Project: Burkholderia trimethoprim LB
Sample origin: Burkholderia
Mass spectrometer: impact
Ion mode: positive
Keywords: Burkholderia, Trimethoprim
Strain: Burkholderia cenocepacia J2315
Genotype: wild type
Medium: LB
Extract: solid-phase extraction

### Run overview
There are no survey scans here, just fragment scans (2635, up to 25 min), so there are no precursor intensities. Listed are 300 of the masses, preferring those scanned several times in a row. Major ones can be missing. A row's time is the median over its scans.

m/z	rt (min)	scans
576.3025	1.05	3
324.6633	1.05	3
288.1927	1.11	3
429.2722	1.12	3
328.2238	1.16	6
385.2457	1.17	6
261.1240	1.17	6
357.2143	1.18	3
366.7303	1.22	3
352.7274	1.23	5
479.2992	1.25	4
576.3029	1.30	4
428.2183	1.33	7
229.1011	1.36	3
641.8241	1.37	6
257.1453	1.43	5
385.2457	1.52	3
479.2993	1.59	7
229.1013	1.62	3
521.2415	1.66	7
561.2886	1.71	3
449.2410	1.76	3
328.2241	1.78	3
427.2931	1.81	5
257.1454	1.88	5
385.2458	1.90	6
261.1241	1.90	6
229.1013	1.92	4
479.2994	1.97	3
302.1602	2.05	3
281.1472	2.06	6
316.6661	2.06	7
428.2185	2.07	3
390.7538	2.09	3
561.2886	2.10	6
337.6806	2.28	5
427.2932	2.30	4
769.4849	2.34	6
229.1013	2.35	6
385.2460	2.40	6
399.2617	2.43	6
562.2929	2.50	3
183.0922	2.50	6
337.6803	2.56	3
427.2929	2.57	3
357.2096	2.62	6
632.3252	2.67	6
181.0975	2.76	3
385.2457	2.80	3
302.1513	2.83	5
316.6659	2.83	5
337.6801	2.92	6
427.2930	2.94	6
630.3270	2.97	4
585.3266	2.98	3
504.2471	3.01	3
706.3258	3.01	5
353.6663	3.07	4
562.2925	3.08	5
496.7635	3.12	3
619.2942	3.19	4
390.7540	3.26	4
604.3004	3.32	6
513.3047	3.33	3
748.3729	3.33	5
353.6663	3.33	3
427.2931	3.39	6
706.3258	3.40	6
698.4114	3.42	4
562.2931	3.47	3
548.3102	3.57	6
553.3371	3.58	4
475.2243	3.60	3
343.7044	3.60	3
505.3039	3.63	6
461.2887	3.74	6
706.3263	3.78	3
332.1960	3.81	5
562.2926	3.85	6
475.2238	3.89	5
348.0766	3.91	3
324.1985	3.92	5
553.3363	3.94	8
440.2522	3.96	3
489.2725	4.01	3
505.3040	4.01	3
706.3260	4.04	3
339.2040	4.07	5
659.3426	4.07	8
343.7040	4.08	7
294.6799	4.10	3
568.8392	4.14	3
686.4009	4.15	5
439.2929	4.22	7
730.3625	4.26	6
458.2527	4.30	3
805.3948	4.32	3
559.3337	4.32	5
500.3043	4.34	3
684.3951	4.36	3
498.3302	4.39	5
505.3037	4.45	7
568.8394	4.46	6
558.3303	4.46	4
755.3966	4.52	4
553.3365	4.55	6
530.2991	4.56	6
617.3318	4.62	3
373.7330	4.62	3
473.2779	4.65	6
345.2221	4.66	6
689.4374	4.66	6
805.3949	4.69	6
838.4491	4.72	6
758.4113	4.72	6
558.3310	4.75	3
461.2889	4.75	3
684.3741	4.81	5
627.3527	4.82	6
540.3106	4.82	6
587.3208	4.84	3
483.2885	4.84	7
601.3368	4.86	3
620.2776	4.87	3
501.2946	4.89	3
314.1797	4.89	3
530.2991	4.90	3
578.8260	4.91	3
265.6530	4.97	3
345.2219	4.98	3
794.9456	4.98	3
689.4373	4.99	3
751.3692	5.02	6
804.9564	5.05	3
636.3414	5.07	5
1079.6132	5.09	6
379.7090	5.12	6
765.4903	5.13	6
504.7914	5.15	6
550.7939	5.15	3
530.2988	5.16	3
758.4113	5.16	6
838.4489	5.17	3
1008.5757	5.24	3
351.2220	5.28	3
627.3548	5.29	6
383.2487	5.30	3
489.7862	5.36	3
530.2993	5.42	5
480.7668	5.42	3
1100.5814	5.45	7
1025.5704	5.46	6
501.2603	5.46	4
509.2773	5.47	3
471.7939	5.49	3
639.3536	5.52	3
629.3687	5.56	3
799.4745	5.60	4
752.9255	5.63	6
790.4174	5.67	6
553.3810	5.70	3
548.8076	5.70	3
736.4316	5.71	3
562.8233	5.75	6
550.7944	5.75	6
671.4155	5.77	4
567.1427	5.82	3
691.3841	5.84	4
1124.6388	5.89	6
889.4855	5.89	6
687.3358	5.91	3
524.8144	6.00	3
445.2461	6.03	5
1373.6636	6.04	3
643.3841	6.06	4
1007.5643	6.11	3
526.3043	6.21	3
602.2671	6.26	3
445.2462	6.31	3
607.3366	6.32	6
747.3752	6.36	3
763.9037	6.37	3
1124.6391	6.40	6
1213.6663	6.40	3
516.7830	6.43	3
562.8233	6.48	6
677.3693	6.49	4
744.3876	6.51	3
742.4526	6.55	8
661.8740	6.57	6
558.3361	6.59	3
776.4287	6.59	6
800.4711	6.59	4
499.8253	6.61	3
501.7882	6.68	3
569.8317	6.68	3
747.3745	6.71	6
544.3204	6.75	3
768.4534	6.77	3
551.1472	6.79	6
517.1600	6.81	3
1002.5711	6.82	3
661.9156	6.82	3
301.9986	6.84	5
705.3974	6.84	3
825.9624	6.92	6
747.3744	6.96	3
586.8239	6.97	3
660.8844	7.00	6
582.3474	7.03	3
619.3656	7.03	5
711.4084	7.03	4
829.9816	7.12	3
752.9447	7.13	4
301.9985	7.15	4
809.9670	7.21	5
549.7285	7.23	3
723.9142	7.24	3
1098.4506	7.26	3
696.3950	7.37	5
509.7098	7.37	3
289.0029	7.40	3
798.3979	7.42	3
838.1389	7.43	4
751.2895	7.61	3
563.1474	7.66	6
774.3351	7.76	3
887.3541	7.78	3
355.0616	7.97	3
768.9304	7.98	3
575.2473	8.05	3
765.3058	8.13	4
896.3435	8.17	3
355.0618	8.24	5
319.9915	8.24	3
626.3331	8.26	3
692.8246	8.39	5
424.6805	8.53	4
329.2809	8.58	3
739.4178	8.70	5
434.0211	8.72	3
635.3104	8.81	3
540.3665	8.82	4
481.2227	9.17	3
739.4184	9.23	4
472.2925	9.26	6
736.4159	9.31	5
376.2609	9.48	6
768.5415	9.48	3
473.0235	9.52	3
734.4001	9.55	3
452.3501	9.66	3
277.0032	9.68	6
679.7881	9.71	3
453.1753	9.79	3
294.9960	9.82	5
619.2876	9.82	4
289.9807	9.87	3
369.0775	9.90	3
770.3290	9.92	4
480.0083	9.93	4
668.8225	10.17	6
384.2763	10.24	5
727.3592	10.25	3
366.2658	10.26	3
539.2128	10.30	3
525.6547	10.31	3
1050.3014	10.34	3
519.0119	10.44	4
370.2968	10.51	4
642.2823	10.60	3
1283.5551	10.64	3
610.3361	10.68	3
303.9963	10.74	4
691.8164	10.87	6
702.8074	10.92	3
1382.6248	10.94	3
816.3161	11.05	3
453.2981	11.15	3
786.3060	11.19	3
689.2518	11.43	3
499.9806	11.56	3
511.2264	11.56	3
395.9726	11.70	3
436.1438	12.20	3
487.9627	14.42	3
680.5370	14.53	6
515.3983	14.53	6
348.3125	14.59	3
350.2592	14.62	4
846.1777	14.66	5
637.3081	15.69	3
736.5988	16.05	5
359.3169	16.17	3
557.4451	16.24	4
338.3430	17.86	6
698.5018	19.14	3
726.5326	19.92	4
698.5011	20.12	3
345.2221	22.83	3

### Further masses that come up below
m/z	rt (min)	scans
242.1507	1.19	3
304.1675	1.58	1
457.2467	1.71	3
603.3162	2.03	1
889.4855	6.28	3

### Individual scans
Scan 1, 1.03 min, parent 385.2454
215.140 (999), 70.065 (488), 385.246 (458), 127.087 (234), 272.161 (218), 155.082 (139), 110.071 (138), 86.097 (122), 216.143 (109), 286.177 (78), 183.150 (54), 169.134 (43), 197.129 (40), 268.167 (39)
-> Likely formula C18H32N4O5 ([M+H]+, ion C18H33N4O5+). Likely class: Polypeptides.
Annotated peaks: 70.065: C4H8N+; 86.097: C5H12N+; 110.071: C5H8N3+; 127.087: C6H11N2O+; 155.082: C7H11N2O2+; 169.134: C9H17N2O+; 183.150: C10H19N2O+; 215.140: C10H19N2O3+; 272.161: C12H22N3O4+; 286.177: C13H24N3O4+; 385.246: C18H33N4O5+ precursor

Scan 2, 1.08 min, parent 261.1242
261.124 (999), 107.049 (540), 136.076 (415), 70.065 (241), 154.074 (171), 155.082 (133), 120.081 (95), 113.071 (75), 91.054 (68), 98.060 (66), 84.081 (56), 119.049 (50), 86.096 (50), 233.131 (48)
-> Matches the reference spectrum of cyclo(tyrosyl-prolyl). Formula C14H16N2O3, ion [M+H]+, structure C1(Cc2ccc(O)cc2)N=C(O)C2CCCN2C1=O. Compound class: Organic acids and derivatives > Carboxylic acids and derivatives.
Annotated peaks: 70.065: C4H8N+ pyrrolinium (proline/pyrrolidine immonium); 91.054: C7H7+ benzyl/tropylium; 98.060: C5H8NO+; 107.049: C7H7O+ hydroxybenzyl; 113.071: C5H9N2O+; 119.049: C8H7O+; 136.076: C8H10NO+ tyrosine immonium; 154.074: C7H10N2O2+•; 155.082: C7H11N2O2+ (piece *C1N=C(O)C2CCCN2C1=O); 261.124: C14H17N2O3+ precursor

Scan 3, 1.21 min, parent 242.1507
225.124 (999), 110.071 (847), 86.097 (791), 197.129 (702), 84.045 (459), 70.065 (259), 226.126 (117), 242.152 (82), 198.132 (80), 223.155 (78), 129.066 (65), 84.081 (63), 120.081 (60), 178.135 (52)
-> Tentatively CC(C)CC1NC(=O)C(CCC(N)=O)NC1=O or a related isomer (C11H19N3O3, [M+H]+). Likely class: Carboxylic acids and derivatives.
Annotated peaks: 70.065: C4H8N+; 84.045: C4H6NO+; 84.081: C5H10N+; 86.097: C5H12N+; 110.071: C5H8N3+; 120.081: C8H10N+; 129.066: C5H9N2O2+; 178.135: C10H16N3+; 197.129: C10H17N2O2+; 225.124: C11H17N2O3+; 242.152: C11H20N3O3+ precursor

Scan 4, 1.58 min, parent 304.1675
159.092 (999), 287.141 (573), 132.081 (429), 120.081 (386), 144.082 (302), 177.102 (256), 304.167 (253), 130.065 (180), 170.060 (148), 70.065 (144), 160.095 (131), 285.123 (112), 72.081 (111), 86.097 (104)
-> Tentatively tryptophylvaline, CC(C)C(NC(=O)C(N)Cc1c[nH]c2ccccc12)C(=O)O or a related isomer (C16H21N3O3, [M+H]+). Likely class: Carboxylic acids and derivatives.
Annotated peaks: 70.065: C4H8N+; 72.081: C4H10N+; 86.097: C5H12N+; 120.081: C8H10N+; 130.065: C9H8N+; 132.081: C9H10N+; 144.082: C10H10N+; 159.092: C10H11N2+; 170.060: C11H8NO+; 177.102: C10H13N2O+; 287.141: C16H19N2O3+; 304.167: C16H22N3O3+ precursor

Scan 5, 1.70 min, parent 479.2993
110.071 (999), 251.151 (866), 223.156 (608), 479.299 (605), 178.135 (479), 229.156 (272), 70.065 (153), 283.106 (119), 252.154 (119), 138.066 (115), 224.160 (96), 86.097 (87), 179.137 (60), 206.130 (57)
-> Likely formula C23H38N6O5 ([M+H]+, ion C23H39N6O5+). Likely class: Polypeptides.
Annotated peaks: 70.065: C4H8N+; 86.097: C5H12N+; 110.071: C5H8N3+; 178.135: C10H16N3+; 206.130: C11H16N3O+; 223.156: C11H19N4O+; 251.151: C12H19N4O2+; 479.299: C23H39N6O5+ precursor

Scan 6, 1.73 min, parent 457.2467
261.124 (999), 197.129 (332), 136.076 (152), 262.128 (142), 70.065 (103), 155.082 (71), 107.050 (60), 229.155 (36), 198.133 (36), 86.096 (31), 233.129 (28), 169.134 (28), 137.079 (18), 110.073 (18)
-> Tentatively Mabetailiamide, CC(C)C1NC(=O)C2CCCN2C(=O)C(Cc2ccc(O)cc2)NC(=O)C2CCCN2C1=O or a related isomer (C24H32N4O5, [M+H]+). Likely class: Carboxylic acids and derivatives.
Annotated peaks: 70.065: C4H8N+; 107.050: C7H7O+; 136.076: C8H10NO+; 155.082: C7H11N2O2+; 197.129: C10H17N2O2+; 261.124: C14H17N2O3+

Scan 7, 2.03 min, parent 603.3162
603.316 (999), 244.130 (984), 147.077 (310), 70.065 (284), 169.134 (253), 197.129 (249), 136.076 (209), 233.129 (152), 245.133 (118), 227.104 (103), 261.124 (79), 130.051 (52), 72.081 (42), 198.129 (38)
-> [M+H]+ of C29H42N6O8; probably CC(C)C(N)C(=O)N1CCCC1C(=O)NC(Cc1ccc(O)cc1)C(=O)N1CCCC1C(=O)NC(CCC(N)=O)C(=O)O or a near isomer. Likely class: Polypeptides.
Annotated peaks: 70.065: C4H8N+; 72.081: C4H10N+; 130.051: C5H8NO3+; 136.076: C8H10NO+; 147.077: C5H11N2O3+; 169.134: C9H17N2O+; 197.129: C10H17N2O2+; 233.129: C13H17N2O2+; 244.130: C10H18N3O4+; 261.124: C14H17N2O3+; 603.316: C29H43N6O8+ precursor

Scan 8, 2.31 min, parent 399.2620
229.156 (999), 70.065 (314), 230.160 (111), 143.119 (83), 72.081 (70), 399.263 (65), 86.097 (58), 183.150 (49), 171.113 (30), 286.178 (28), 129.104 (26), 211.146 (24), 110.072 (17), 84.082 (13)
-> Tentatively CCC(C)C(NC(=O)C1CCCN1C(=O)C(NC(=O)C(C)N)C(C)C)C(=O)O or a related isomer (C19H34N4O5, [M+H]+).
Ranked candidates for C19H34N4O5 [M+H]+: CCC(C)C(NC(=O)C1CCCN1C(=O)C(NC(=O)C(C)N)C(C)C)C(=O)O 0.31; CC(C)CC(NC(=O)C1CCCN1C(=O)C(NC(=O)C(C)N)C(C)C)C(=O)O (in silico) 0.03; other 0.66
Annotated peaks: 70.065: C4H8N+; 72.081: C4H10N+; 86.097: C5H12N+; 143.119: C7H15N2O+; 183.150: C10H19N2O+; 399.263: C19H35N4O5+ precursor

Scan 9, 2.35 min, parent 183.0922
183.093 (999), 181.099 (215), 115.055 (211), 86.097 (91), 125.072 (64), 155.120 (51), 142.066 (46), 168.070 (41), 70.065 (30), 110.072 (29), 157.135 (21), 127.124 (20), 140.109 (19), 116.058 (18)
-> Harman, Cc1nccc2c1[nH]c1ccccc12; C12H10N2, [M+H]+. No standard was run.

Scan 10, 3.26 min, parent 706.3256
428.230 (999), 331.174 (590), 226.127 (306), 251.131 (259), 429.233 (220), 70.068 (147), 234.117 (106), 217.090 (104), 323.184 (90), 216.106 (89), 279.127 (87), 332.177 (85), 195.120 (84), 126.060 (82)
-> Likely formula C32H47N7O9S ([M+H]+, ion C32H48N7O9S+). Likely class: Polypeptides. A better scan would help confirm this.
Ranked candidates for C32H47N7O9S [M+H]+: CSCCC(N)C(=O)NC(Cc1ccccc1)C(=O)N1CCCC1C(=O)N1CCCC1C(=O)NC(CCC(N)=O)C(=O)NC(CO)C(=O)O (in silico) 0.15; other 0.85
Annotated peaks: 234.117: C10H20NO3S+; 279.127: C12H23O5S+

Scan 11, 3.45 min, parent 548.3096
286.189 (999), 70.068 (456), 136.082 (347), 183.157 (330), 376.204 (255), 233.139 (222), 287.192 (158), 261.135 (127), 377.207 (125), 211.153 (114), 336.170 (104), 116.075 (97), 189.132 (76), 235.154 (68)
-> Likely formula C27H41N5O7 ([M+H]+, ion C27H42N5O7+). Likely class: Polypeptides. A better scan would help confirm this.
Annotated peaks: 233.139: C11H21O5+; 235.154: C11H23O5+; 286.189: C12H24N5O3+; 336.170: C17H24N2O5+•

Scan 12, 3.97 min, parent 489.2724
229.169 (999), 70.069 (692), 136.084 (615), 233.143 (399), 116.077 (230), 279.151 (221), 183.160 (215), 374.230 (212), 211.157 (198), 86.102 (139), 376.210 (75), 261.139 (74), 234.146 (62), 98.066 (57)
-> Tentatively CC(C)CC(N)C(=O)N1CCCC1C(=O)NC(Cc1ccc(O)cc1)C(=O)N1CCCC1C(=O)O or a related isomer (C25H36N4O6, [M+H]+). Likely class: Polypeptides. A better scan would help confirm this.
Ranked candidates for C25H36N4O6 [M+H]+: CC(C)CC(N)C(=O)N1CCCC1C(=O)NC(Cc1ccc(O)cc1)C(=O)N1CCCC1C(=O)O 0.10; other 0.90
Annotated peaks: 183.160: C9H19N4+; 211.157: C10H19N4O+; 233.143: C14H19NO2+•; 261.139: C18H17N2+; 374.230: C17H32N3O6+

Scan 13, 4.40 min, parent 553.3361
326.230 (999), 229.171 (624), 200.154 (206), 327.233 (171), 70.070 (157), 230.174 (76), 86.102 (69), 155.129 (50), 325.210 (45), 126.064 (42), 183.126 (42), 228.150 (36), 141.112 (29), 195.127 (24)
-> Likely formula C26H44N6O7 ([M+H]+, ion C26H45N6O7+). Likely class: Polypeptides. A better scan would help confirm this.
Annotated peaks: 155.129: C7H15N4+; 325.210: C12H29N4O6+; 326.230: C13H32N3O6+

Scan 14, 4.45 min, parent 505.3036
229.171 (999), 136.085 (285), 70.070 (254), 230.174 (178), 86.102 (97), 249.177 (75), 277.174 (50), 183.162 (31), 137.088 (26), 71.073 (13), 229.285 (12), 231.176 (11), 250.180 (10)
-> Tentatively CCC(C)C(NC(=O)C1CCCN1C(=O)C(NC(=O)C(N)Cc1ccc(O)cc1)C(C)CC)C(=O)O or a related isomer (C26H40N4O6, [M+H]+). A better scan would help confirm this.

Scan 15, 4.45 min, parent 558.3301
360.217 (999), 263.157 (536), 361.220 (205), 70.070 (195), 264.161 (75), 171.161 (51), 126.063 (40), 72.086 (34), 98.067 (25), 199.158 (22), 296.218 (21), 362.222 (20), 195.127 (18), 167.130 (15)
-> [M+H]+ of C29H43N5O6; probably CC(C)C(N)C(=O)NC(C(=O)N1CCCC1C(=O)N1CCCC1C(=O)NC(Cc1ccccc1)C(=O)O)C(C)C or a near isomer. A better scan would help confirm this.
Annotated peaks: 171.161: C8H19N4+; 360.217: C19H28N4O3+•

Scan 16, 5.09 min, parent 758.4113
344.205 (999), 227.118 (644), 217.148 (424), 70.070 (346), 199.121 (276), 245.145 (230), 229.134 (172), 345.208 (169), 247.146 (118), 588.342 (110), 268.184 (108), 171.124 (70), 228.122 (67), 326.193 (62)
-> Likely formula C37H55N7O10 ([M+H]+, ion C37H56N7O10+). Likely class: Carboxylic acids and derivatives. A better scan would help confirm this.
Ranked candidates for C37H55N7O10 [M+H]+: CC(NC(=O)C(N)C(C)C)C(=O)N1CCCC1C(=O)NC(Cc1ccccc1)C(=O)N1CCCC1C(=O)NC(CCC(=O)O)C(=O)NC(C(=O)O)C(C)C (in silico) 0.18; other 0.82
Annotated peaks: 171.124: C7H15N4O+; 227.118: C14H15N2O+; 229.134: C14H17N2O+; 247.146: C14H19N2O2+; 268.184: C19H24O+•; 588.342: C30H46N5O7+

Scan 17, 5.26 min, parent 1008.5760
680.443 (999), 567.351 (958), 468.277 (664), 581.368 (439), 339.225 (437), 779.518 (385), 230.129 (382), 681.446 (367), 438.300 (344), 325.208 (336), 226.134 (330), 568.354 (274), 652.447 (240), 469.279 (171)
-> Tentatively CCC(C)C(NC(=O)C(CCC(=O)O)NC(=O)C(CC(C)C)NC(=O)C(CCC(N)=O)NC(=O)C1CCCN1C(=O)C(N)C(C)C)C(=O)NC(C(=O)N1CCCC1C(=O)NC(CC(N)=O)C(=O)O)C(C)C or a related isomer (C46H77N11O14, [M+H]+). A better scan would help confirm this.
Ranked candidates for C46H77N11O14 [M+H]+: CCC(C)C(NC(=O)C(CCC(=O)O)NC(=O)C(CC(C)C)NC(=O)C(CCC(N)=O)NC(=O)C1CCCN1C(=O)C(N)C(C)C)C(=O)NC(C(=O)N1CCCC1C(=O)NC(CC(N)=O)C(=O)O)C(C)C 0.19; other 0.81
Annotated peaks: 226.134: C14H16N3+; 230.129: C13H16N3O+; 325.208: C12H29N4O6+

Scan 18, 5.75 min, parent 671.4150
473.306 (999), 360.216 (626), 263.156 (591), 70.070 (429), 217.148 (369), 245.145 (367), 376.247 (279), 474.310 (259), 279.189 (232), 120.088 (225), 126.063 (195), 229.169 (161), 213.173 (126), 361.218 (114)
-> Tentatively CC(C)CC(NC(=O)C(Cc1ccccc1)NC(=O)C1CCCN1C(=O)C1CCCN1C(=O)C(NC(=O)C(N)C(C)C)C(C)C)C(=O)O or a related isomer (C35H54N6O7, [M+H]+). Likely class: Polypeptides. A better scan would help confirm this.
Ranked candidates for C35H54N6O7 [M+H]+: CC(C)CC(NC(=O)C(Cc1ccccc1)NC(=O)C1CCCN1C(=O)C1CCCN1C(=O)C(NC(=O)C(N)C(C)C)C(C)C)C(=O)O 0.34; other 0.66
Annotated peaks: 217.148: C14H19NO+•

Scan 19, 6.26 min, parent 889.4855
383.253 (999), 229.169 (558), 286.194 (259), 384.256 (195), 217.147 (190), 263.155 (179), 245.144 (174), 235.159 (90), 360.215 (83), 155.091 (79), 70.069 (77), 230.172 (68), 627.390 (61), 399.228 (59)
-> Tentatively CCC(C)C(NC(=O)C1CCCN1C(=O)CNC(=O)C1CCCN1C(=O)C(Cc1ccccc1)NC(=O)C1CCCN1C(=O)C(Cc1ccc(O)cc1)NC(=O)C(N)C(C)C)C(=O)O or a related isomer (C46H64N8O10, [M+H]+). Likely class: Carboxylic acids and derivatives. A better scan would help confirm this.
Ranked candidates for C46H64N8O10 [M+H]+: CCC(C)C(NC(=O)C1CCCN1C(=O)CNC(=O)C1CCCN1C(=O)C(Cc1ccccc1)NC(=O)C1CCCN1C(=O)C(Cc1ccc(O)cc1)NC(=O)C(N)C(C)C)C(=O)O 0.21; other 0.79
Annotated peaks: 217.147: C14H19NO+•; 263.155: C18H19N2+; 286.194: C19H26O2+•; 383.253: C16H31N8O3+

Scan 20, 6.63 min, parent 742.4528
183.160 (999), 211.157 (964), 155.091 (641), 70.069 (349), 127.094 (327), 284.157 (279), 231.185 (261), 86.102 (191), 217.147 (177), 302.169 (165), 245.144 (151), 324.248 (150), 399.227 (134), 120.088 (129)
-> Likely formula C38H59N7O8 ([M+H]+, ion C38H60N7O8+). Likely class: Polypeptides. A better scan would help confirm this.
Ranked candidates for C38H59N7O8 [M+H]+: CCC(C)C(NC(=O)C(NC(=O)C1CCCN1C(=O)C(Cc1ccccc1)NC(=O)C1CCCN1C(=O)CN)C(C)CC)C(=O)NC(C(=O)O)C(C)C 0.44; CCC(C)C(NC(=O)C1CCCN1C(=O)C(Cc1ccccc1)NC(=O)C1CCCN1C(=O)CN)C(=O)NC(CC(C)C)C(=O)NC(C(=O)O)C(C)C 0.11; other 0.45
Annotated peaks: 183.160: C9H19N4+; 211.157: C10H19N4O+; 217.147: C14H19NO+•; 284.157: C8H22N5O6+; 302.169: C8H24N5O7+

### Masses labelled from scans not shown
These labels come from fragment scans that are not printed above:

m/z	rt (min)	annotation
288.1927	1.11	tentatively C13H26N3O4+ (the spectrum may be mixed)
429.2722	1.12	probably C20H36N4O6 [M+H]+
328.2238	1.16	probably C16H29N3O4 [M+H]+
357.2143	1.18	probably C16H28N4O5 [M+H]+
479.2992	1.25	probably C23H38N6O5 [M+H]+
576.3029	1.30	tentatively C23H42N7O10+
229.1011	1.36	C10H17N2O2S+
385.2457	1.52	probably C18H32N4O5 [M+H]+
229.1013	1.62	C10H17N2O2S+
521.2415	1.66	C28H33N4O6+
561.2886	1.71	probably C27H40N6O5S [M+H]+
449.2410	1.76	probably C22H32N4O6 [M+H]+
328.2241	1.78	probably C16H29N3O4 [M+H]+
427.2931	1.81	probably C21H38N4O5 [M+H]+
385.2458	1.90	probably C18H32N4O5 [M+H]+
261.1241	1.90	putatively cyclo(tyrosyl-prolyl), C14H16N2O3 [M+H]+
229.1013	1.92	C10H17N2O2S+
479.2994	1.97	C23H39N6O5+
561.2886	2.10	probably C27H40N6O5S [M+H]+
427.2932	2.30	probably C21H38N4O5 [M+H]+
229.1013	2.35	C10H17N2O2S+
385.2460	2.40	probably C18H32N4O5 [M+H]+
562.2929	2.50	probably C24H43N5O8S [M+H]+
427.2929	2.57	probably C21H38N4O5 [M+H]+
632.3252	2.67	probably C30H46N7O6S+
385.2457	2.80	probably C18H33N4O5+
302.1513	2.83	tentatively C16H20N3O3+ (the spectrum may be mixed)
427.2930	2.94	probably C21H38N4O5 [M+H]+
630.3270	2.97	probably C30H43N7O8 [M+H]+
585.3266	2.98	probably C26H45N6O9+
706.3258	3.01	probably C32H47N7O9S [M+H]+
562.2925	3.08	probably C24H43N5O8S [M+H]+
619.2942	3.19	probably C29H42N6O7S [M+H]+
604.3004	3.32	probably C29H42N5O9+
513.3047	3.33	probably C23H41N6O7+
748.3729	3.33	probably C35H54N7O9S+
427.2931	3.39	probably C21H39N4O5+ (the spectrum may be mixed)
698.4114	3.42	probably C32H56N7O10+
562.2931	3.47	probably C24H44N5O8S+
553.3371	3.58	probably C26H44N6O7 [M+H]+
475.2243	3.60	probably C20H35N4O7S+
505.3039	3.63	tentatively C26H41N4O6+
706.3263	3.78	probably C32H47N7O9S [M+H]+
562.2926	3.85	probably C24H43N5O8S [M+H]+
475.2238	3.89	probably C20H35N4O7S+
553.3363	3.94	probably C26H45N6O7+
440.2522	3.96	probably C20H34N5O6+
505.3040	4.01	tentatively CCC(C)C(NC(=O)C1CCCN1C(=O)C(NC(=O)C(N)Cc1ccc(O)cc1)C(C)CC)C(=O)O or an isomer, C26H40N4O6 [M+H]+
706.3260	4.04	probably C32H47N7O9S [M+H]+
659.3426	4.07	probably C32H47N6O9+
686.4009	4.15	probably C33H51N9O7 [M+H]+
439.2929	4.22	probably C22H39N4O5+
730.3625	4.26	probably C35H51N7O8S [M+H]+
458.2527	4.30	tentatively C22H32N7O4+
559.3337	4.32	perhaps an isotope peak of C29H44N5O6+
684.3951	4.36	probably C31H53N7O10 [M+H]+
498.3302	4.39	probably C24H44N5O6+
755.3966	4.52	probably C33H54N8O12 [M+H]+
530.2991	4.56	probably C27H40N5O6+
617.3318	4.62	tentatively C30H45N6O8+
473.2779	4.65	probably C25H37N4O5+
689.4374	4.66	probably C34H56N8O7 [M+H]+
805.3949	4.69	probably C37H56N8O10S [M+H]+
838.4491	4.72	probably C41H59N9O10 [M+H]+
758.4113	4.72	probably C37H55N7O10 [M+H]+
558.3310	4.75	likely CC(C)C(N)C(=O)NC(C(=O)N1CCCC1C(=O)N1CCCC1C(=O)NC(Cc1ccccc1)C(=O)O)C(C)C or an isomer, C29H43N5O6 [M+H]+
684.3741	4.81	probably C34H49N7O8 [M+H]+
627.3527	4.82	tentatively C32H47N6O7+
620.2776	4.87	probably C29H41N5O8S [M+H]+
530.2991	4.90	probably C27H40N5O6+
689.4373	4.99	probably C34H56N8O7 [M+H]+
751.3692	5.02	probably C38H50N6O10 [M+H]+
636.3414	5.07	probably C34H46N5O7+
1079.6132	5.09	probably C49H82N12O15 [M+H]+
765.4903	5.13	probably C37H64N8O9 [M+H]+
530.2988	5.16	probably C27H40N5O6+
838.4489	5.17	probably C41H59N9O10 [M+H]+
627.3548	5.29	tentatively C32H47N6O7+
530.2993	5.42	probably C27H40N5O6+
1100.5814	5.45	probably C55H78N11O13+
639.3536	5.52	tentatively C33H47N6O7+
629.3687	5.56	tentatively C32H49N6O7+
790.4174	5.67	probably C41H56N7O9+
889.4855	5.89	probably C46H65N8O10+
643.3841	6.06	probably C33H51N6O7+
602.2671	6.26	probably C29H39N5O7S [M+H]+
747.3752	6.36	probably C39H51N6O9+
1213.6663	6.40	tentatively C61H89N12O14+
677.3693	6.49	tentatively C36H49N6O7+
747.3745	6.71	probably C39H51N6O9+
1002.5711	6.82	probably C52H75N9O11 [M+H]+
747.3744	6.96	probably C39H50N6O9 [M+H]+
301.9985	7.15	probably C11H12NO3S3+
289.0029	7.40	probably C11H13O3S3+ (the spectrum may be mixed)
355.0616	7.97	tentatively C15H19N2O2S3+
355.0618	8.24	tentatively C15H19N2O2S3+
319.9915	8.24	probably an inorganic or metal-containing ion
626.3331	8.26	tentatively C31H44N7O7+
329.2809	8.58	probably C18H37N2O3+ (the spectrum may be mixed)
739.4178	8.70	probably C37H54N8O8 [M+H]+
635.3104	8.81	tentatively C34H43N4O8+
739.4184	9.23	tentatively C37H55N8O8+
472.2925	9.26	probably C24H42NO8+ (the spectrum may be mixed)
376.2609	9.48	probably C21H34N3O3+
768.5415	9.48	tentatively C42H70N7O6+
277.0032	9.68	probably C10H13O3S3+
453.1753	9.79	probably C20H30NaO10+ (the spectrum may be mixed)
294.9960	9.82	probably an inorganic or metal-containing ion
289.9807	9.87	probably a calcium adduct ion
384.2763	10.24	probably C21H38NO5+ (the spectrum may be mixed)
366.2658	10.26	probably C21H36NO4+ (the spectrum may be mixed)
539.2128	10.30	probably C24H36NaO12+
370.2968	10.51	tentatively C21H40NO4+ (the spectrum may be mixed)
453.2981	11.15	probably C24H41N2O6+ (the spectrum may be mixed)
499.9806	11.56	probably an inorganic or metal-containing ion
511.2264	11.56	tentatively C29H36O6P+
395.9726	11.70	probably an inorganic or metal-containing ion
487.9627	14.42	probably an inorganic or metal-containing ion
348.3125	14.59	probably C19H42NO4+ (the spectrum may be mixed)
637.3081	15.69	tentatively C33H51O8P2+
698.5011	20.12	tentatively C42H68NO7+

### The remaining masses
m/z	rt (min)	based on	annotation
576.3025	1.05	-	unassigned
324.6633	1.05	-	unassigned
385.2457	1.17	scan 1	probably C18H32N4O5 [M+H]+
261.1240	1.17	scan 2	putatively cyclo(tyrosyl-prolyl), C14H16N2O3 [M+H]+
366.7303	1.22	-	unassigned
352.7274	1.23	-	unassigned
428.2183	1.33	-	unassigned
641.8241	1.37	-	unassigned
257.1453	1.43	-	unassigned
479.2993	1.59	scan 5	probably C23H38N6O5 [M+H]+
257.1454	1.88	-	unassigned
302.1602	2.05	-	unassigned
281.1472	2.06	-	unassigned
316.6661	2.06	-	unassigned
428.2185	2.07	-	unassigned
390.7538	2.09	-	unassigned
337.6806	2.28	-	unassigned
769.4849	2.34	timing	probably [2M+H]+ of the molecule that gives 385.2460 (C18H32N4O5)
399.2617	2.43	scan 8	tentatively CCC(C)C(NC(=O)C1CCCN1C(=O)C(NC(=O)C(C)N)C(C)C)C(=O)O or an isomer, C19H34N4O5 [M+H]+
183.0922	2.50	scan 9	likely Harman, C12H10N2 [M+H]+
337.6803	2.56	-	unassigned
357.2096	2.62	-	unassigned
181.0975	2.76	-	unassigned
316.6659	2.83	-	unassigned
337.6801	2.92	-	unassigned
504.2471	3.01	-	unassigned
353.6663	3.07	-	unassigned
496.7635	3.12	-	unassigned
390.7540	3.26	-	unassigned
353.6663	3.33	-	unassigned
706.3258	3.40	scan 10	probably C32H47N7O9S [M+H]+
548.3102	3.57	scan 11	probably C27H41N5O7 [M+H]+
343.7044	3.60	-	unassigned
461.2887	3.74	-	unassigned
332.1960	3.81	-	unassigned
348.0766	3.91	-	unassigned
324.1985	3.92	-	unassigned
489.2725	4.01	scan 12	tentatively CC(C)CC(N)C(=O)N1CCCC1C(=O)NC(Cc1ccc(O)cc1)C(=O)N1CCCC1C(=O)O or an isomer, C25H36N4O6 [M+H]+
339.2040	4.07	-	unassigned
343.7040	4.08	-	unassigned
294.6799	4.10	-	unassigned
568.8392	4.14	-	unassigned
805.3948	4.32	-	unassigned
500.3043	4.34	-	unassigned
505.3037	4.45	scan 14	tentatively CCC(C)C(NC(=O)C1CCCN1C(=O)C(NC(=O)C(N)Cc1ccc(O)cc1)C(C)CC)C(=O)O or an isomer, C26H40N4O6 [M+H]+
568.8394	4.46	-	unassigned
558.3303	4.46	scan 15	likely CC(C)C(N)C(=O)NC(C(=O)N1CCCC1C(=O)N1CCCC1C(=O)NC(Cc1ccccc1)C(=O)O)C(C)C or an isomer, C29H43N5O6 [M+H]+
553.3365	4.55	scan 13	probably C26H44N6O7 [M+H]+
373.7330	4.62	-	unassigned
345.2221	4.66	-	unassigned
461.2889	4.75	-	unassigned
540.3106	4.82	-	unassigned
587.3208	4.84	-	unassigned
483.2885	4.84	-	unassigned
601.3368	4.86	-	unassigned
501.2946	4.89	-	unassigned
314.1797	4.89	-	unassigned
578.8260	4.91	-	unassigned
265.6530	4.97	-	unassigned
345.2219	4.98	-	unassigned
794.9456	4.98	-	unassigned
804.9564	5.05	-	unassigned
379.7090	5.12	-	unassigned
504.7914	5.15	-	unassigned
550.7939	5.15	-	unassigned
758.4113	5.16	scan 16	probably C37H55N7O10 [M+H]+
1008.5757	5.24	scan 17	tentatively CCC(C)C(NC(=O)C(CCC(=O)O)NC(=O)C(CC(C)C)NC(=O)C(CCC(N)=O)NC(=O)C1CCCN1C(=O)C(N)C(C)C)C(=O)NC(C(=O)N1CCCC1C(=O)NC(CC(N)=O)C(=O)O)C(C)C or an isomer, C46H77N11O14 [M+H]+
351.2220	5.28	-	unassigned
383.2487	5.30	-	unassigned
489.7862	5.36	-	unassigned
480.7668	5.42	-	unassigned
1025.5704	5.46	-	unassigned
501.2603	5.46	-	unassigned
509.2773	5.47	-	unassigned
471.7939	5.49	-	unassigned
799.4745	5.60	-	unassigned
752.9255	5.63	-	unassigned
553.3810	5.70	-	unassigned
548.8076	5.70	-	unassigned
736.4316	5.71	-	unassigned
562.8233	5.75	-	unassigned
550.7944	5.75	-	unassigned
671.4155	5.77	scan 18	tentatively CC(C)CC(NC(=O)C(Cc1ccccc1)NC(=O)C1CCCN1C(=O)C1CCCN1C(=O)C(NC(=O)C(N)C(C)C)C(C)C)C(=O)O or an isomer, C35H54N6O7 [M+H]+
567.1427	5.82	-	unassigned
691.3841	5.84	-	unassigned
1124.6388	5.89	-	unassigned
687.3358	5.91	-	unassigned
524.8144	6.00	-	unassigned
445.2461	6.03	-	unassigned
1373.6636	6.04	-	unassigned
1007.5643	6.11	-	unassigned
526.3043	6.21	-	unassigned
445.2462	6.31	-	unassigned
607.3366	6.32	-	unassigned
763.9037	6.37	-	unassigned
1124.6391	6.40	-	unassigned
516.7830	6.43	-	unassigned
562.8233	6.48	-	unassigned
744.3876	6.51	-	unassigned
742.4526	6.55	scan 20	probably C38H59N7O8 [M+H]+
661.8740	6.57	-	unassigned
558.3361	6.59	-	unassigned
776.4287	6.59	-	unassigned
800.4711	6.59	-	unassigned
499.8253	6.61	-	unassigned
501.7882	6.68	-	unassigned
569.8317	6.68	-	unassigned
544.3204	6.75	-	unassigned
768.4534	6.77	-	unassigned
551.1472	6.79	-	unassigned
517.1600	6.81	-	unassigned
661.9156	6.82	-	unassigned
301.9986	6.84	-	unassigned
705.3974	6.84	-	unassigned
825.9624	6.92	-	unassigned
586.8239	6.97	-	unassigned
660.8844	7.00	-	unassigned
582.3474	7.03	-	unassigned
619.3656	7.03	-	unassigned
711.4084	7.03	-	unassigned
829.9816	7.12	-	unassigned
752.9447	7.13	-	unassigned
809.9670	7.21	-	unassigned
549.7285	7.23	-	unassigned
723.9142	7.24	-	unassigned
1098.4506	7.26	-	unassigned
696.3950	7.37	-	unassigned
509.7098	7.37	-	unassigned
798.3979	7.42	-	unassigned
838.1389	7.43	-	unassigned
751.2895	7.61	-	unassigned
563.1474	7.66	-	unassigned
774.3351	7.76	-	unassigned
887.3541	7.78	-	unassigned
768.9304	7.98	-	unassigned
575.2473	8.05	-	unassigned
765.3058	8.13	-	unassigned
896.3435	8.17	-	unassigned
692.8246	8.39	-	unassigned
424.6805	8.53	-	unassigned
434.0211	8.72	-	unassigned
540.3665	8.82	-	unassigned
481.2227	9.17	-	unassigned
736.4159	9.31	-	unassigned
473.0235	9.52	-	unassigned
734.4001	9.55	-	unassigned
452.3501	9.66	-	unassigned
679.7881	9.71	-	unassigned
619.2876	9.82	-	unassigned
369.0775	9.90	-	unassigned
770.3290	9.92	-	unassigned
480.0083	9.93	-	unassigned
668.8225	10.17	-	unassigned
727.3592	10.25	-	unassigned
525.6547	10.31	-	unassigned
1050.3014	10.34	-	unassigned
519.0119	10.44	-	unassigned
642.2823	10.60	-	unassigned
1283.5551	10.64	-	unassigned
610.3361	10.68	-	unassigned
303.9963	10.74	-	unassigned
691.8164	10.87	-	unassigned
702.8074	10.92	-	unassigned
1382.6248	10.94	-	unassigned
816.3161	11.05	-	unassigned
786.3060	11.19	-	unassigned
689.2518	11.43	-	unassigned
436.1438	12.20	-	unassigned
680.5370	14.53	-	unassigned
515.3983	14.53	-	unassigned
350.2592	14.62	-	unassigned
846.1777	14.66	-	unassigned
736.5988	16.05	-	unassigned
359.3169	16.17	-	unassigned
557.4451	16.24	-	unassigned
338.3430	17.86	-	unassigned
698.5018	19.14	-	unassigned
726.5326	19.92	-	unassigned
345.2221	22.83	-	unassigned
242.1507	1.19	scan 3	tentatively CC(C)CC1NC(=O)C(CCC(N)=O)NC1=O or an isomer, C11H19N3O3 [M+H]+
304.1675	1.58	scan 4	tentatively tryptophylvaline or an isomer, C16H21N3O3 [M+H]+
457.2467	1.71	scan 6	tentatively Mabetailiamide or an isomer, C24H32N4O5 [M+H]+
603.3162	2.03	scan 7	likely CC(C)C(N)C(=O)N1CCCC1C(=O)NC(Cc1ccc(O)cc1)C(=O)N1CCCC1C(=O)NC(CCC(N)=O)C(=O)O or an isomer, C29H42N6O8 [M+H]+
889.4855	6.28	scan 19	tentatively CCC(C)C(NC(=O)C1CCCN1C(=O)CNC(=O)C1CCCN1C(=O)C(Cc1ccccc1)NC(=O)C1CCCN1C(=O)C(Cc1ccc(O)cc1)NC(=O)C(N)C(C)C)C(=O)O or an isomer, C46H64N8O10 [M+H]+

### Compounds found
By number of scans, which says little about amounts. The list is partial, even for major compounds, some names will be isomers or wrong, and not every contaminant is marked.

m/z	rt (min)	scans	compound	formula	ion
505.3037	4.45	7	tentatively CCC(C)C(NC(=O)C1CCCN1C(=O)C(NC(=O)C(N)Cc1ccc(O)cc1)C(C)CC)C(=O)O or an isomer	C26H40N4O6	[M+H]+
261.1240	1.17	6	putatively cyclo(tyrosyl-prolyl)	C14H16N2O3	[M+H]+
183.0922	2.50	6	likely Harman	C12H10N2	[M+H]+
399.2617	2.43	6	tentatively CCC(C)C(NC(=O)C1CCCN1C(=O)C(NC(=O)C(C)N)C(C)C)C(=O)O or an isomer	C19H34N4O5	[M+H]+
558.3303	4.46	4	likely CC(C)C(N)C(=O)NC(C(=O)N1CCCC1C(=O)N1CCCC1C(=O)NC(Cc1ccccc1)C(=O)O)C(C)C or an isomer	C29H43N5O6	[M+H]+
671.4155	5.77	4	tentatively CC(C)CC(NC(=O)C(Cc1ccccc1)NC(=O)C1CCCN1C(=O)C1CCCN1C(=O)C(NC(=O)C(N)C(C)C)C(C)C)C(=O)O or an isomer	C35H54N6O7	[M+H]+
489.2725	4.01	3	tentatively CC(C)CC(N)C(=O)N1CCCC1C(=O)NC(Cc1ccc(O)cc1)C(=O)N1CCCC1C(=O)O or an isomer	C25H36N4O6	[M+H]+
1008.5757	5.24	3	tentatively CCC(C)C(NC(=O)C(CCC(=O)O)NC(=O)C(CC(C)C)NC(=O)C(CCC(N)=O)NC(=O)C1CCCN1C(=O)C(N)C(C)C)C(=O)NC(C(=O)N1CCCC1C(=O)NC(CC(N)=O)C(=O)O)C(C)C or an isomer	C46H77N11O14	[M+H]+
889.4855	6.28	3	tentatively CCC(C)C(NC(=O)C1CCCN1C(=O)CNC(=O)C1CCCN1C(=O)C(Cc1ccccc1)NC(=O)C1CCCN1C(=O)C(Cc1ccc(O)cc1)NC(=O)C(N)C(C)C)C(=O)O or an isomer	C46H64N8O10	[M+H]+
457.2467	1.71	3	tentatively Mabetailiamide or an isomer	C24H32N4O5	[M+H]+
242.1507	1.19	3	tentatively CC(C)CC1NC(=O)C(CCC(N)=O)NC1=O or an isomer	C11H19N3O3	[M+H]+
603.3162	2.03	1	likely CC(C)C(N)C(=O)N1CCCC1C(=O)NC(Cc1ccc(O)cc1)C(=O)N1CCCC1C(=O)NC(CCC(N)=O)C(=O)O or an isomer	C29H42N6O8	[M+H]+
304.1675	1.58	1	tentatively tryptophylvaline or an isomer	C16H21N3O3	[M+H]+